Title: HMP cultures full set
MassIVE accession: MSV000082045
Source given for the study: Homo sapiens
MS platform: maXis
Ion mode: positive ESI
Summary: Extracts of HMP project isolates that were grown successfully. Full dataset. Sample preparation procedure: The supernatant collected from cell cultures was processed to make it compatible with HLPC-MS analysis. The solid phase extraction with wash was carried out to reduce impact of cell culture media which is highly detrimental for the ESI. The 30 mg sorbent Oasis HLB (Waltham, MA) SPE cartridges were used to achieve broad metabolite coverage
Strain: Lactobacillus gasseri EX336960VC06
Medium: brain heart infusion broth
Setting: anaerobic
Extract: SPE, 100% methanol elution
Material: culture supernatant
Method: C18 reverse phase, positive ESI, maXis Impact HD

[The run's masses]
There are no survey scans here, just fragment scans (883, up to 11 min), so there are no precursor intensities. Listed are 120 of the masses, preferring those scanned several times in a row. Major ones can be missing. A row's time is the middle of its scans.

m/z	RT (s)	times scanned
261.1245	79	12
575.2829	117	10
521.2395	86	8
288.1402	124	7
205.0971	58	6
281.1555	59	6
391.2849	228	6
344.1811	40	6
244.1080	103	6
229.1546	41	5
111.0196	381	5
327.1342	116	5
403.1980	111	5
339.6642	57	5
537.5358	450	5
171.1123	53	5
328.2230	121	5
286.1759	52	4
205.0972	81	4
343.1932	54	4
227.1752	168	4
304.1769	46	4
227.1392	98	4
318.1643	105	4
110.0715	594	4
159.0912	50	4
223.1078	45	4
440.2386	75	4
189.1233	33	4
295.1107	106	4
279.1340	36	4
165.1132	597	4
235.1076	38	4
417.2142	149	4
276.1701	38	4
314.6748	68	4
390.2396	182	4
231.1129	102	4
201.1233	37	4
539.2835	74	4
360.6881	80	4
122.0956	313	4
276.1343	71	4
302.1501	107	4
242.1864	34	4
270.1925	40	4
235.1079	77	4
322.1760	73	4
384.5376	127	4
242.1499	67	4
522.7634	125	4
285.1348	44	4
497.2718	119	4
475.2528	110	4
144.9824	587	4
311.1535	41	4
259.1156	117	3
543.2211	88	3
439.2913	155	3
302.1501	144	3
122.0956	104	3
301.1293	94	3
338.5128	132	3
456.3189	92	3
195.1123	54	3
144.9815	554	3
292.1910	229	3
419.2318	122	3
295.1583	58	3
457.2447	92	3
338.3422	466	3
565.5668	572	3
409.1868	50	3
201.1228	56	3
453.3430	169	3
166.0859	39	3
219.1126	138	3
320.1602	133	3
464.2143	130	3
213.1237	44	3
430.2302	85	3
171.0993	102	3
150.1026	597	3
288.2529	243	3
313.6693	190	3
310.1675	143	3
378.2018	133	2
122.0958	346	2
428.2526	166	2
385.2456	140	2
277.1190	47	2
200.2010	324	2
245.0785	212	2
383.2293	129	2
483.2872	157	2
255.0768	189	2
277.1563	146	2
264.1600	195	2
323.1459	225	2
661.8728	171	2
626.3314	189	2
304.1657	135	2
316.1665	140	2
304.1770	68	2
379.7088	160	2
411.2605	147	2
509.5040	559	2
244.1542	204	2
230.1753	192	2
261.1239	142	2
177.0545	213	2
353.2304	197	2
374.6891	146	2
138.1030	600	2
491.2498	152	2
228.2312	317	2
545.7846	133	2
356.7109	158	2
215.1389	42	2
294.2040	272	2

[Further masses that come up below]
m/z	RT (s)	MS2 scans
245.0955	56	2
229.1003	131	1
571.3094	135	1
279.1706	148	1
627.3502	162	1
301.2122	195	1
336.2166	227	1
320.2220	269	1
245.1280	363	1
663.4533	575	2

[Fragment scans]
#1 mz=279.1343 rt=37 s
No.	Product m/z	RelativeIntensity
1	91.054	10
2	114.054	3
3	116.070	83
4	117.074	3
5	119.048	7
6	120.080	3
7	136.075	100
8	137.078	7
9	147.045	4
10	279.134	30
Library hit: tyrosyl-proline; C14H18N2O4; [M+H]+; c1(CC(N)C(=O)N2CCCC2C(=O)O)ccc(O)cc1. Isomers are not excluded.
Peak formulas, by exact mass:
  91.054 C7H7+ benzyl/tropylium
  114.054 C5H8NO2+ from *N1CCCC1C(=O)O
  116.070 C5H10NO2+ from *N1CCCC1C(=O)O
  119.048 C8H7O+
  136.075 C8H10NO+ tyrosine immonium
  279.134 precursor

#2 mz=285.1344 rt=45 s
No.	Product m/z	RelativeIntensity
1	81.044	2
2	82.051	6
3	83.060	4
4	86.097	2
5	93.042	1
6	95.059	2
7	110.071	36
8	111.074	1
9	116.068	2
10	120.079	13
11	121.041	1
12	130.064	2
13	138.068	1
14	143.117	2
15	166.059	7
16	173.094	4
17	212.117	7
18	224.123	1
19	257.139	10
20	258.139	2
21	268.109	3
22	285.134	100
[M+H]+ of C15H16N4O2; a weak lead is CYCLO(-HIS-PHE), O=C1NC(Cc2cnc[nH]2)C(=O)NC1Cc1ccccc1 or something close to it. Class: Carboxylic acids and derivatives.
Peak formulas, by exact mass:
  81.044 C4H5N2+
  83.060 C4H7N2+
  86.097 C5H12N+
  95.059 C5H7N2+
  110.071 C5H8N3+
  130.064 C9H8N+
  173.094 C10H11N3+•
  212.117 C13H14N3+ loss of C2H3NO2
  257.139 C14H17N4O+ loss of CO
  285.134 precursor

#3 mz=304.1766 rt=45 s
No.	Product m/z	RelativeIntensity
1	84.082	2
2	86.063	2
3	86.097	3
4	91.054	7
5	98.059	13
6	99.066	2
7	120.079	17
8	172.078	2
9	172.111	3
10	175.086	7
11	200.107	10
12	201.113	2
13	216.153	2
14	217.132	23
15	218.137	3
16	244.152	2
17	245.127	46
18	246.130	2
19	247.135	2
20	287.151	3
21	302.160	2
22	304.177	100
[M+H]+ of C15H21N5O2; probably N=C(N)NCCCC1NC(=O)C(Cc2ccccc2)NC1=O or a near isomer. Class: Carboxylic acids and derivatives.
Peak formulas, by exact mass:
  86.097 C5H12N+
  91.054 C7H7+
  98.059 C5H8NO+
  172.111 C12H14N+
  175.086 C10H11N2O+
  200.107 C13H14NO+
  217.132 C13H17N2O+ loss of C2H5N3O
  245.127 C14H17N2O2+ loss of CH5N3
  287.151 C15H19N4O2+ loss of NH3
  304.177 precursor

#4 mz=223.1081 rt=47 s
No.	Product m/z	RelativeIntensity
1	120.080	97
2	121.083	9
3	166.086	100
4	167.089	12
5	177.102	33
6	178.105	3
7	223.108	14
Glycyl-L-phenylalanine, C11H14N2O3, [M+H]+, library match (level 2). SMILES NCC(=O)NC(Cc1ccccc1)C(=O)O Isomers are not excluded.
Peak formulas, by exact mass:
  166.086 C9H12NO2+ from *NC(Cc1ccccc1)C(=O)O
  177.102 C10H13N2O+ loss of CH2O2
  223.108 precursor

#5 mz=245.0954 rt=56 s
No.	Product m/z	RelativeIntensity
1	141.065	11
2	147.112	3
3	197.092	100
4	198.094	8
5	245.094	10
[M+H]+ of C10H16N2O3S; a weak lead is CSCCC1NC(=O)C2CC(O)CN2C1=O or something close to it. Class: Carboxylic acids and derivatives.
Peak formulas, by exact mass:
  141.065 C6H9N2O2+
  197.092 C9H13N2O3+ loss of CH4S
  245.094 precursor

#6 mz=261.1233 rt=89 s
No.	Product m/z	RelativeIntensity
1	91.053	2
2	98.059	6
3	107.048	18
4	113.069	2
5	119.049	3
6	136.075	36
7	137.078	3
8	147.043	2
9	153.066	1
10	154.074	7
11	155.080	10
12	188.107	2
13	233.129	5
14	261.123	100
Level 2: cyclo(tyrosyl-prolyl) | C14H16N2O3 | [M+H]+ | O=C1C(Cc2ccc(O)cc2)N=C(O)C2CCCN12 A positional isomer or stereoisomer could give the same spectrum. Belongs to Carboxylic acids and derivatives.
Peak formulas, by exact mass:
  91.053 C7H7+ benzyl/tropylium
  98.059 C5H8NO+
  107.048 C7H7O+ hydroxybenzyl
  119.049 C8H7O+
  136.075 C8H10NO+ tyrosine immonium
  147.043 C9H7O2+
  153.066 C7H9N2O2+ from *C1N=C(O)C2CCCN2C1=O
  154.074 C7H10N2O2+•
  155.080 C7H11N2O2+ from *C1N=C(O)C2CCCN2C1=O
  188.107 C12H14NO+ loss of C2H3NO2
  261.123 precursor

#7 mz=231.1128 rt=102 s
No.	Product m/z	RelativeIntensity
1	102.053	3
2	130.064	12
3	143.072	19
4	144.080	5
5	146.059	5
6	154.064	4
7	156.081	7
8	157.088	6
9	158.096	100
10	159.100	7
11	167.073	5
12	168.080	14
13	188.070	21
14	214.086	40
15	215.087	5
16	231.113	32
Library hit: Tetrahydroharman-3-carboxylic acid; C13H14N2O2; [M+H]+; c1cccc2[nH]c3c(c12)CC(C(=O)O)NC3C. A positional isomer or stereoisomer could give the same spectrum.
Peak formulas, by exact mass:
  130.064 C9H8N+ indolylmethyl (quinolinium)
  143.072 C10H9N+•
  144.080 C10H10N+ loss of C3H5NO2
  146.059 C9H8NO+ loss of C4H7NO
  154.064 C11H8N+ loss of C2H7NO2
  156.081 C11H10N+ loss of C2H5NO2
  158.096 C11H12N+ loss of C2H3NO2
  168.080 C12H10N+ loss of CH5NO2
  188.070 C11H10NO2+ loss of C2H5N
  214.086 C13H12NO2+ loss of NH3
  231.113 precursor

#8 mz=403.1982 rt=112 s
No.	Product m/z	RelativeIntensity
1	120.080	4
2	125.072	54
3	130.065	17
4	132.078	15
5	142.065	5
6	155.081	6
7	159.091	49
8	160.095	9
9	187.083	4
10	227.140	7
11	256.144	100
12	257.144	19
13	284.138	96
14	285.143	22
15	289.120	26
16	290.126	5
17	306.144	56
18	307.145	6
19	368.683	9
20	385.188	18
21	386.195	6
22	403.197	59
[M+H]+ of C20H26N4O5; a weak lead is CC(O)C(NC(=O)C(Cc1c[nH]c2ccccc12)NC(=O)C1CCCN1)C(=O)O or something close to it. Class: Carboxylic acids and derivatives.
Peak formulas, by exact mass:
  130.065 C9H8N+
  142.065 C10H8N+
  155.081 C7H11N2O2+
  159.091 C10H11N2+
  256.144 C15H18N3O+
  284.138 C16H18N3O2+
  289.120 C18H15N3O+•
  306.144 C15H20N3O4+ loss of C5H7NO
  385.188 C20H25N4O4+ loss of H2O
  403.197 precursor

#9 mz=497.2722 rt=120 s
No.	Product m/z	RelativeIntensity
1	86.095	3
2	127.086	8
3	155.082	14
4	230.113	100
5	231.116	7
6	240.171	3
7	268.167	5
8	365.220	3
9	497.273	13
[M+H]+ of C22H36N6O7; a weak lead is CCC(C)C(NC(=O)C1CCCN1C(=O)CN)C(=O)N1CCCC1C(=O)NC(CC(N)=O)C(=O)O or something close to it. Class: Polypeptides.
Peak formulas, by exact mass:
  127.086 C6H11N2O+
  155.082 C7H11N2O2+
  230.113 C9H16N3O4+
  497.273 precursor

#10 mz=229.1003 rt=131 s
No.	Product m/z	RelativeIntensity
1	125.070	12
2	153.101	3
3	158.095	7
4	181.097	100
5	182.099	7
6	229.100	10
[M+H]+ of C10H16N2O2S; a weak lead is cyclo(methionylpropyl), CSCCC1NC(=O)C2CCCN2C1=O or something close to it.
Peak formulas, by exact mass:
  125.070 C6H9N2O+
  181.097 C9H13N2O2+ loss of CH4S
  229.100 precursor

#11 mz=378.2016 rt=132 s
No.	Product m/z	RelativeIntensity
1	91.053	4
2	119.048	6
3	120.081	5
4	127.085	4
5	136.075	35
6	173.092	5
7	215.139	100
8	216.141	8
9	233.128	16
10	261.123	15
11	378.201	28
[M+H]+ of C19H27N3O5; probably Tyr-Pro-Val, CC(C)C(NC(=O)C1CCCN1C(=O)C(N)Cc1ccc(O)cc1)C(=O)O or a near isomer.
Peak formulas, by exact mass:
  91.053 C7H7+
  119.048 C8H7O+
  136.075 C8H10NO+
  173.092 C7H13N2O3+
  215.139 C10H19N2O3+
  233.128 C13H17N2O2+
  261.123 C14H17N2O3+
  378.201 precursor

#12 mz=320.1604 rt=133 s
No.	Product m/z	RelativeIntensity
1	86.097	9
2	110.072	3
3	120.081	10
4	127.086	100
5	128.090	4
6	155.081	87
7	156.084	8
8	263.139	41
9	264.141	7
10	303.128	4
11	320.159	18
[M+H]+ of C16H21N3O4; probably Gly-Pro-Phe, NCC(=O)N1CCCC1C(=O)NC(Cc1ccccc1)C(=O)O or a near isomer.
Peak formulas, by exact mass:
  86.097 C5H12N+
  127.086 C6H11N2O+
  155.081 C7H11N2O2+
  263.139 C14H19N2O3+ loss of C2H3NO
  320.159 precursor

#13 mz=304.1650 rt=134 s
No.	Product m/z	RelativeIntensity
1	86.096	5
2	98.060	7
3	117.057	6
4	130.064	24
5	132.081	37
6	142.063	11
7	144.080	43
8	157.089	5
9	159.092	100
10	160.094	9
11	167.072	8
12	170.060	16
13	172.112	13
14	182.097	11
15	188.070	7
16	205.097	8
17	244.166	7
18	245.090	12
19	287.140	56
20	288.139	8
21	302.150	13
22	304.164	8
[M+H]+ of C16H21N3O3; a weak lead is tryptophylvaline, CC(C)C(NC(=O)C(N)Cc1c[nH]c2ccccc12)C(=O)O or something close to it. Class: Carboxylic acids and derivatives.
Peak formulas, by exact mass:
  86.096 C5H12N+
  98.060 C5H8NO+
  130.064 C9H8N+
  132.081 C9H10N+
  144.080 C10H10N+
  159.092 C10H11N2+
  170.060 C11H8NO+
  172.112 C12H14N+
  182.097 C13H12N+
  188.070 C11H10NO2+
  205.097 C11H13N2O2+ loss of C5H9NO
  245.090 C13H13N2O3+ loss of C3H9N
  304.164 precursor

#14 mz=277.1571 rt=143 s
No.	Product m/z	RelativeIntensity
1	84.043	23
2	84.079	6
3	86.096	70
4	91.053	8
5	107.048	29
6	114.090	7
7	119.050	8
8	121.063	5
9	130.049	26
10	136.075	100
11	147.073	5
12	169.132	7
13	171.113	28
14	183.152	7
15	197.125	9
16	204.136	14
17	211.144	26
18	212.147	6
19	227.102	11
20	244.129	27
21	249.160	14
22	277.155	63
[M+H]+ of C15H20N2O3; a weak lead is Cyclo(Tyr-Leu), CC(C)CC1NC(=O)C(Cc2ccc(O)cc2)NC1=O or something close to it.
Peak formulas, by exact mass:
  84.043 C4H6NO+
  86.096 C5H12N+
  91.053 C7H7+
  107.048 C7H7O+
  121.063 C8H9O+
  130.049 C5H8NO3+
  136.075 C8H10NO+
  169.132 C9H17N2O+
  211.144 C11H19N2O2+ loss of C4H2O
  249.160 C14H21N2O2+ loss of CO
  277.155 precursor
Structure candidates for C15H20N2O3 [M+H]+, most likely first:
  Cyclo(Tyr-Leu), CC(C)CC1NC(=O)C(Cc2ccc(O)cc2)NC1=O, p=0.43
  CCC(C)C1NC(=O)C(Cc2ccc(O)cc2)NC1=O, p=0.11
  none of these, p=0.46

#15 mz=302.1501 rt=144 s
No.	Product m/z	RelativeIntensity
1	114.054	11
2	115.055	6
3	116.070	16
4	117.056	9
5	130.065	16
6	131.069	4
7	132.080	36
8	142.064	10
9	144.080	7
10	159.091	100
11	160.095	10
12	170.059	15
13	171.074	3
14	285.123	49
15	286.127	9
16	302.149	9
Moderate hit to trp-pro, O=C(O)C1CCCN1C(=O)C(N)Cc1c[nH]c2ccccc12; C16H19N3O3 as [M+H]+. The formula is firmer than the structure.
Peak formulas, by exact mass:
  132.080 C9H10N+
  144.080 C10H10N+
  159.091 C10H11N2+
  170.059 C11H8NO+
  285.123 C16H17N2O3+ loss of NH3
  302.149 precursor

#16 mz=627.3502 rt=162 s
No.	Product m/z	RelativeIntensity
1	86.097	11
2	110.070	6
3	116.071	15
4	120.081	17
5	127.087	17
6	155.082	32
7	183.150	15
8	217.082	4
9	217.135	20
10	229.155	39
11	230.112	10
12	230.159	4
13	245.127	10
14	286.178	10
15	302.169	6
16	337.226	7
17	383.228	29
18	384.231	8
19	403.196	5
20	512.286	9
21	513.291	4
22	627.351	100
[M+H]+ of C32H46N6O7; a weak lead is Isoleucine, L-prolyl-phenylalanyl-prolylglycyl-prolyl-, CCC(C)C(NC(=O)C1CCCN1C(=O)CNC(=O)C1CCCN1C(=O)C(Cc1ccccc1)NC(=O)C1CCCN1)C(=O)O or something close to it. Class: Polypeptides.
Peak formulas, by exact mass:
  86.097 C5H12N+
  110.070 C5H8N3+
  116.071 C5H10NO2+
  127.087 C6H11N2O+
  155.082 C7H11N2O2+
  229.155 C11H21N2O3+
  230.112 C9H16N3O4+
  245.127 C14H17N2O2+
  302.169 C13H24N3O5+
  337.226 C22H29N2O+
  383.228 C18H31N4O5+
  403.196 C20H27N4O5+
  512.286 C27H38N5O5+
  627.351 precursor

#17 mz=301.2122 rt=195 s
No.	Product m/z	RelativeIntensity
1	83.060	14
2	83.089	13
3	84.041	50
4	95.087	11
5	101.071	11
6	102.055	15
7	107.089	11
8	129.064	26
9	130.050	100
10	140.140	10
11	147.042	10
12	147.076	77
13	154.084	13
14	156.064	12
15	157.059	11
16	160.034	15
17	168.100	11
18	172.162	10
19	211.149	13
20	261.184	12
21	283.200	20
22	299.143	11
[M+H]+ of C15H28N2O4; probably Gln-C10:0, CCCCCCCCCC(=O)NC(CCC(N)=O)C(=O)O or a near isomer.
Peak formulas, by exact mass:
  83.060 C4H7N2+
  101.071 C4H9N2O+
  102.055 C4H8NO2+
  130.050 C5H8NO3+
  147.076 C5H11N2O3+
  168.100 C9H14NO2+
  283.200 C15H27N2O3+ loss of H2O
Structure candidates for C15H28N2O4 [M+H]+, most likely first:
  Gln-C10:0, CCCCCCCCCC(=O)NC(CCC(N)=O)C(=O)O, p=0.32
  none of these, p=0.68

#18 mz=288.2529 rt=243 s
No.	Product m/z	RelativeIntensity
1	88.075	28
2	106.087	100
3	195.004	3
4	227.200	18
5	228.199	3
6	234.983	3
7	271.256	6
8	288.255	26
Lauryl diethanolamide, CCCCCCCCCCCC(=O)N(CCO)CCO or a close isomer (C16H33NO3, [M+H]+). Class: Fatty Acyls.
Peak formulas, by exact mass:
  88.075 C4H10NO+
  106.087 C4H12NO2+
  227.200 C14H27O2+ loss of C2H7NO
  288.255 precursor
Structure candidates for C16H33NO3 [M+H]+, most likely first:
  Lauryl diethanolamide, CCCCCCCCCCCC(=O)N(CCO)CCO, p=0.15
  none of these, p=0.85

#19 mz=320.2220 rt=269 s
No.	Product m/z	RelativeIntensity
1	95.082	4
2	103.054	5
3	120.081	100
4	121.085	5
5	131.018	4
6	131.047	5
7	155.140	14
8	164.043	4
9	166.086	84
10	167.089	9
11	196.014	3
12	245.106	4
[M+H]+ of C19H29NO3; a weak lead is Phe-C10:0, CCCCCCCCCC(=O)NC(Cc1ccccc1)C(=O)O or something close to it. Class: Carboxylic acids and derivatives. A better scan would help confirm this.
Peak formulas, by exact mass:
  103.054 C8H7+
  166.086 C9H12NO2+
Structure candidates for C19H29NO3 [M+H]+, most likely first:
  Phe-C10:0, CCCCCCCCCC(=O)NC(Cc1ccccc1)C(=O)O, p=0.40
  2-(3,7-dimethyloctanoylamino)-3-phenylpropanoic acid, CC(C)CCCC(C)CC(=O)NC(Cc1ccccc1)C(=O)O, p=0.10
  none of these, p=0.50

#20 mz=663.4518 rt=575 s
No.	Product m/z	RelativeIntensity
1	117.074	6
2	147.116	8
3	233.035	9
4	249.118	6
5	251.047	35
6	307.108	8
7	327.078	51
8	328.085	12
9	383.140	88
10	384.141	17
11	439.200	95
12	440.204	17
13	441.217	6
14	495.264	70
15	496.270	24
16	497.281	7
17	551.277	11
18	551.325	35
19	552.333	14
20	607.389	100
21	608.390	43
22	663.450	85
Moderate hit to Tris(2,4-di-tert-butylphenyl)phosphate, CC(C)(C)c1ccc(OP(=O)(Oc2ccc(C(C)(C)C)cc2C(C)(C)C)Oc2ccc(C(C)(C)C)cc2C(C)(C)C)c(C(C)(C)C)c1; C42H63O4P as [M+H]+. The formula is firmer than the structure.
Peak formulas, by exact mass:
  383.140 C22H24O4P+
  439.200 C26H32O4P+
  495.264 C30H40O4P+
  551.325 C34H48O4P+
  552.333 C34H49O4P+•
  607.389 C38H56O4P+ loss of C4H8
  663.450 precursor

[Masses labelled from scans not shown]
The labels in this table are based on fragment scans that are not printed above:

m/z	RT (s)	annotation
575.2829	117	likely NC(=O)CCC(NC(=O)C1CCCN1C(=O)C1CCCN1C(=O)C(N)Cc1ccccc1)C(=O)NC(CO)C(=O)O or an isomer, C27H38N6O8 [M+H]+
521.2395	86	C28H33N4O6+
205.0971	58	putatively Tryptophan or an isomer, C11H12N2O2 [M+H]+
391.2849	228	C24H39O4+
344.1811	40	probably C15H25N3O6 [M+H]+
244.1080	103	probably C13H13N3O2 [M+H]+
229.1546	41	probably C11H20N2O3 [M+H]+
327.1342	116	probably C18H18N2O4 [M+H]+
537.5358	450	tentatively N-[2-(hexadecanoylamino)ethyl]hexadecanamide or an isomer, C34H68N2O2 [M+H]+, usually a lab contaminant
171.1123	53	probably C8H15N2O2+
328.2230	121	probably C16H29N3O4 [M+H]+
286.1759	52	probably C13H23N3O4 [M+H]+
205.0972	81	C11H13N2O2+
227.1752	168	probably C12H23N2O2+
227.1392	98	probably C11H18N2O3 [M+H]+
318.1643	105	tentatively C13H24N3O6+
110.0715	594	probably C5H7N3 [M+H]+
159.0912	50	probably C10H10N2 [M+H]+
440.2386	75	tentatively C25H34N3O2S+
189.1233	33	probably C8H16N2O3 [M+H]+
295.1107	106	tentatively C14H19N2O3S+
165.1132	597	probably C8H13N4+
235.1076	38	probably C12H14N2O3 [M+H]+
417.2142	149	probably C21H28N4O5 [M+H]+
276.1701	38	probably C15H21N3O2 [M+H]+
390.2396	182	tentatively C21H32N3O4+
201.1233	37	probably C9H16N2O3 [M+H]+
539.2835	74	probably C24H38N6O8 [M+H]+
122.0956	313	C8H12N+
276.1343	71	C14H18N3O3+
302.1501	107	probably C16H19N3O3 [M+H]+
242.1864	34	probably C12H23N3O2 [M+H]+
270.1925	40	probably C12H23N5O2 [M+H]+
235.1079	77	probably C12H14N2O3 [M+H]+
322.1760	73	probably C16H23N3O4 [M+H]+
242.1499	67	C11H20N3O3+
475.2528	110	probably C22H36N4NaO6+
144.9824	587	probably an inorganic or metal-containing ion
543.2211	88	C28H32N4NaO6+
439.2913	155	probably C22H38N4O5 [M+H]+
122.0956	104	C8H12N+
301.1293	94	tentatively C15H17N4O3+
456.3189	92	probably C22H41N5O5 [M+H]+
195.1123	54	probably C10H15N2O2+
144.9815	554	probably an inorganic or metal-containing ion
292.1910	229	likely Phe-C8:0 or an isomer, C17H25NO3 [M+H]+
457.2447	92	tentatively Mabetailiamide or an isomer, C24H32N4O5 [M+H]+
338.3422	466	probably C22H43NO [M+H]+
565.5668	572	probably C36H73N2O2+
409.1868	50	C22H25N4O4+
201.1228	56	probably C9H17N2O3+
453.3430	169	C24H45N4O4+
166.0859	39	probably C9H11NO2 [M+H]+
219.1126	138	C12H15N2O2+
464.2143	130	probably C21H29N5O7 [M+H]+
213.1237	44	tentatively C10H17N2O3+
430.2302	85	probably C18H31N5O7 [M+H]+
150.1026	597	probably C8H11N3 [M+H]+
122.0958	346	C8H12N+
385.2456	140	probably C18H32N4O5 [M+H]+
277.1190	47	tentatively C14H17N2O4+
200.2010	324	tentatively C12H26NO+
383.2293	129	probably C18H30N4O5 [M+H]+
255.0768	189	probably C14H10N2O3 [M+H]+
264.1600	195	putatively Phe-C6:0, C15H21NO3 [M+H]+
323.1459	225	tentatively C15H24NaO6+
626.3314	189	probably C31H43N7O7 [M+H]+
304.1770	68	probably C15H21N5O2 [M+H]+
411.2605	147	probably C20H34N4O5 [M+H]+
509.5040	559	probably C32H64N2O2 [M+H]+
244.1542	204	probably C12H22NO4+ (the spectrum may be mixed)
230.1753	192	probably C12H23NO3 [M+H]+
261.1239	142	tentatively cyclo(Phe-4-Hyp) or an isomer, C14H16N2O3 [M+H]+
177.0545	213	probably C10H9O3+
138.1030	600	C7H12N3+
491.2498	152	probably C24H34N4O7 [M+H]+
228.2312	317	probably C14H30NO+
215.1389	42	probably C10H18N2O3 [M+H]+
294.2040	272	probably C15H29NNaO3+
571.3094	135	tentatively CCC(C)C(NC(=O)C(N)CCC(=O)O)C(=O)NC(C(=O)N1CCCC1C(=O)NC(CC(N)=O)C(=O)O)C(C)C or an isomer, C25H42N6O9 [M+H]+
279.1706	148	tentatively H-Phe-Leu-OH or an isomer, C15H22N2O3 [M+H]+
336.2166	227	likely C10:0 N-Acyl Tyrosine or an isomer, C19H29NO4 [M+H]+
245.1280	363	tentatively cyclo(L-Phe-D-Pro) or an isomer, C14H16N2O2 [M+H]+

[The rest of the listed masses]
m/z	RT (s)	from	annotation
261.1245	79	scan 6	putatively cyclo(tyrosyl-prolyl), C14H16N2O3 [M+H]+
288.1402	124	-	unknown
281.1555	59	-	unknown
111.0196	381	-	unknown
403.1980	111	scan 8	tentatively CC(O)C(NC(=O)C(Cc1c[nH]c2ccccc12)NC(=O)C1CCCN1)C(=O)O or an isomer, C20H26N4O5 [M+H]+
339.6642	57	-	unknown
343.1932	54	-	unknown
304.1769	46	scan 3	likely N=C(N)NCCCC1NC(=O)C(Cc2ccccc2)NC1=O or an isomer, C15H21N5O2 [M+H]+
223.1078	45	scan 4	putatively Glycyl-L-phenylalanine, C11H14N2O3 [M+H]+
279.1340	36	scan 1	putatively tyrosyl-proline, C14H18N2O4 [M+H]+
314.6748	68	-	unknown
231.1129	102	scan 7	putatively Tetrahydroharman-3-carboxylic acid, C13H14N2O2 [M+H]+
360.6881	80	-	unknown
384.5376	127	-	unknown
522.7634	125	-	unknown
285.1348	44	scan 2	tentatively CYCLO(-HIS-PHE) or an isomer, C15H16N4O2 [M+H]+
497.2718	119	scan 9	tentatively CCC(C)C(NC(=O)C1CCCN1C(=O)CN)C(=O)N1CCCC1C(=O)NC(CC(N)=O)C(=O)O or an isomer, C22H36N6O7 [M+H]+
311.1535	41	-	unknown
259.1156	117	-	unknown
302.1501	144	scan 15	tentatively trp-pro or an isomer, C16H19N3O3 [M+H]+
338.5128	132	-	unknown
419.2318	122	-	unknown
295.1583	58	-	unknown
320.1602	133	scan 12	likely Gly-Pro-Phe or an isomer, C16H21N3O4 [M+H]+
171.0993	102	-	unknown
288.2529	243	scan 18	Lauryl diethanolamide or an isomer, C16H33NO3 [M+H]+, usually a lab contaminant
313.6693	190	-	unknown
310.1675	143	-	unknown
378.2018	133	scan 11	likely Tyr-Pro-Val or an isomer, C19H27N3O5 [M+H]+
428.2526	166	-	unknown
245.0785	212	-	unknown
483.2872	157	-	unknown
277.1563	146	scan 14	tentatively Cyclo(Tyr-Leu) or an isomer, C15H20N2O3 [M+H]+
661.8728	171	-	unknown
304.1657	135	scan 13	tentatively tryptophylvaline or an isomer, C16H21N3O3 [M+H]+
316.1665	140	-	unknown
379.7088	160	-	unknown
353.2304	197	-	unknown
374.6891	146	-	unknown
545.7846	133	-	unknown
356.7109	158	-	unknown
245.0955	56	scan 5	tentatively CSCCC1NC(=O)C2CC(O)CN2C1=O or an isomer, C10H16N2O3S [M+H]+
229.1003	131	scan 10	tentatively cyclo(methionylpropyl) or an isomer, C10H16N2O2S [M+H]+
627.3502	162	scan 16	tentatively Isoleucine, L-prolyl-phenylalanyl-prolylglycyl-prolyl- or an isomer, C32H46N6O7 [M+H]+
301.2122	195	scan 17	likely Gln-C10:0 or an isomer, C15H28N2O4 [M+H]+
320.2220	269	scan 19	tentatively Phe-C10:0 or an isomer, C19H29NO3 [M+H]+
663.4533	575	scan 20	tentatively Tris(2,4-di-tert-butylphenyl)phosphate or an isomer, C42H63O4P [M+H]+, usually a lab contaminant

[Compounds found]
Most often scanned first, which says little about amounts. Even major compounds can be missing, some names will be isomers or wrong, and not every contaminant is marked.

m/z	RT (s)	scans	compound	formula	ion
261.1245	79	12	putatively cyclo(tyrosyl-prolyl)	C14H16N2O3	[M+H]+
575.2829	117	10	likely NC(=O)CCC(NC(=O)C1CCCN1C(=O)C1CCCN1C(=O)C(N)Cc1ccccc1)C(=O)NC(CO)C(=O)O or an isomer	C27H38N6O8	[M+H]+
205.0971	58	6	putatively Tryptophan or an isomer	C11H12N2O2	[M+H]+
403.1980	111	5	tentatively CC(O)C(NC(=O)C(Cc1c[nH]c2ccccc12)NC(=O)C1CCCN1)C(=O)O or an isomer	C20H26N4O5	[M+H]+
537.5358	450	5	tentatively N-[2-(hexadecanoylamino)ethyl]hexadecanamide or an isomer, usually a lab contaminant	C34H68N2O2	[M+H]+
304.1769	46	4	likely N=C(N)NCCCC1NC(=O)C(Cc2ccccc2)NC1=O or an isomer	C15H21N5O2	[M+H]+
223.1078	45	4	putatively Glycyl-L-phenylalanine	C11H14N2O3	[M+H]+
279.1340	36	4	putatively tyrosyl-proline	C14H18N2O4	[M+H]+
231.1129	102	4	putatively Tetrahydroharman-3-carboxylic acid	C13H14N2O2	[M+H]+
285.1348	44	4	tentatively CYCLO(-HIS-PHE) or an isomer	C15H16N4O2	[M+H]+
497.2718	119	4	tentatively CCC(C)C(NC(=O)C1CCCN1C(=O)CN)C(=O)N1CCCC1C(=O)NC(CC(N)=O)C(=O)O or an isomer	C22H36N6O7	[M+H]+
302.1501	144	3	tentatively trp-pro or an isomer	C16H19N3O3	[M+H]+
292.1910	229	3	likely Phe-C8:0 or an isomer	C17H25NO3	[M+H]+
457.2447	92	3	tentatively Mabetailiamide or an isomer	C24H32N4O5	[M+H]+
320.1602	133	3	likely Gly-Pro-Phe or an isomer	C16H21N3O4	[M+H]+
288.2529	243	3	Lauryl diethanolamide or an isomer, usually a lab contaminant	C16H33NO3	[M+H]+
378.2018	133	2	likely Tyr-Pro-Val or an isomer	C19H27N3O5	[M+H]+
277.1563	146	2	tentatively Cyclo(Tyr-Leu) or an isomer	C15H20N2O3	[M+H]+
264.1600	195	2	putatively Phe-C6:0	C15H21NO3	[M+H]+
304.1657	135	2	tentatively tryptophylvaline or an isomer	C16H21N3O3	[M+H]+
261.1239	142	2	tentatively cyclo(Phe-4-Hyp) or an isomer	C14H16N2O3	[M+H]+
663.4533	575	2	tentatively Tris(2,4-di-tert-butylphenyl)phosphate or an isomer, usually a lab contaminant	C42H63O4P	[M+H]+
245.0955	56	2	tentatively CSCCC1NC(=O)C2CC(O)CN2C1=O or an isomer	C10H16N2O3S	[M+H]+
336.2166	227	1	likely C10:0 N-Acyl Tyrosine or an isomer	C19H29NO4	[M+H]+
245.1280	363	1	tentatively cyclo(L-Phe-D-Pro) or an isomer	C14H16N2O2	[M+H]+
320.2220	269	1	tentatively Phe-C10:0 or an isomer	C19H29NO3	[M+H]+
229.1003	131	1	tentatively cyclo(methionylpropyl) or an isomer	C10H16N2O2S	[M+H]+
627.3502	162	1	tentatively Isoleucine, L-prolyl-phenylalanyl-prolylglycyl-prolyl- or an isomer	C32H46N6O7	[M+H]+
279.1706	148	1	tentatively H-Phe-Leu-OH or an isomer	C15H22N2O3	[M+H]+
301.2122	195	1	likely Gln-C10:0 or an isomer	C15H28N2O4	[M+H]+
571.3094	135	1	tentatively CCC(C)C(NC(=O)C(N)CCC(=O)O)C(=O)NC(C(=O)N1CCCC1C(=O)NC(CC(N)=O)C(=O)O)C(C)C or an isomer	C25H42N6O9	[M+H]+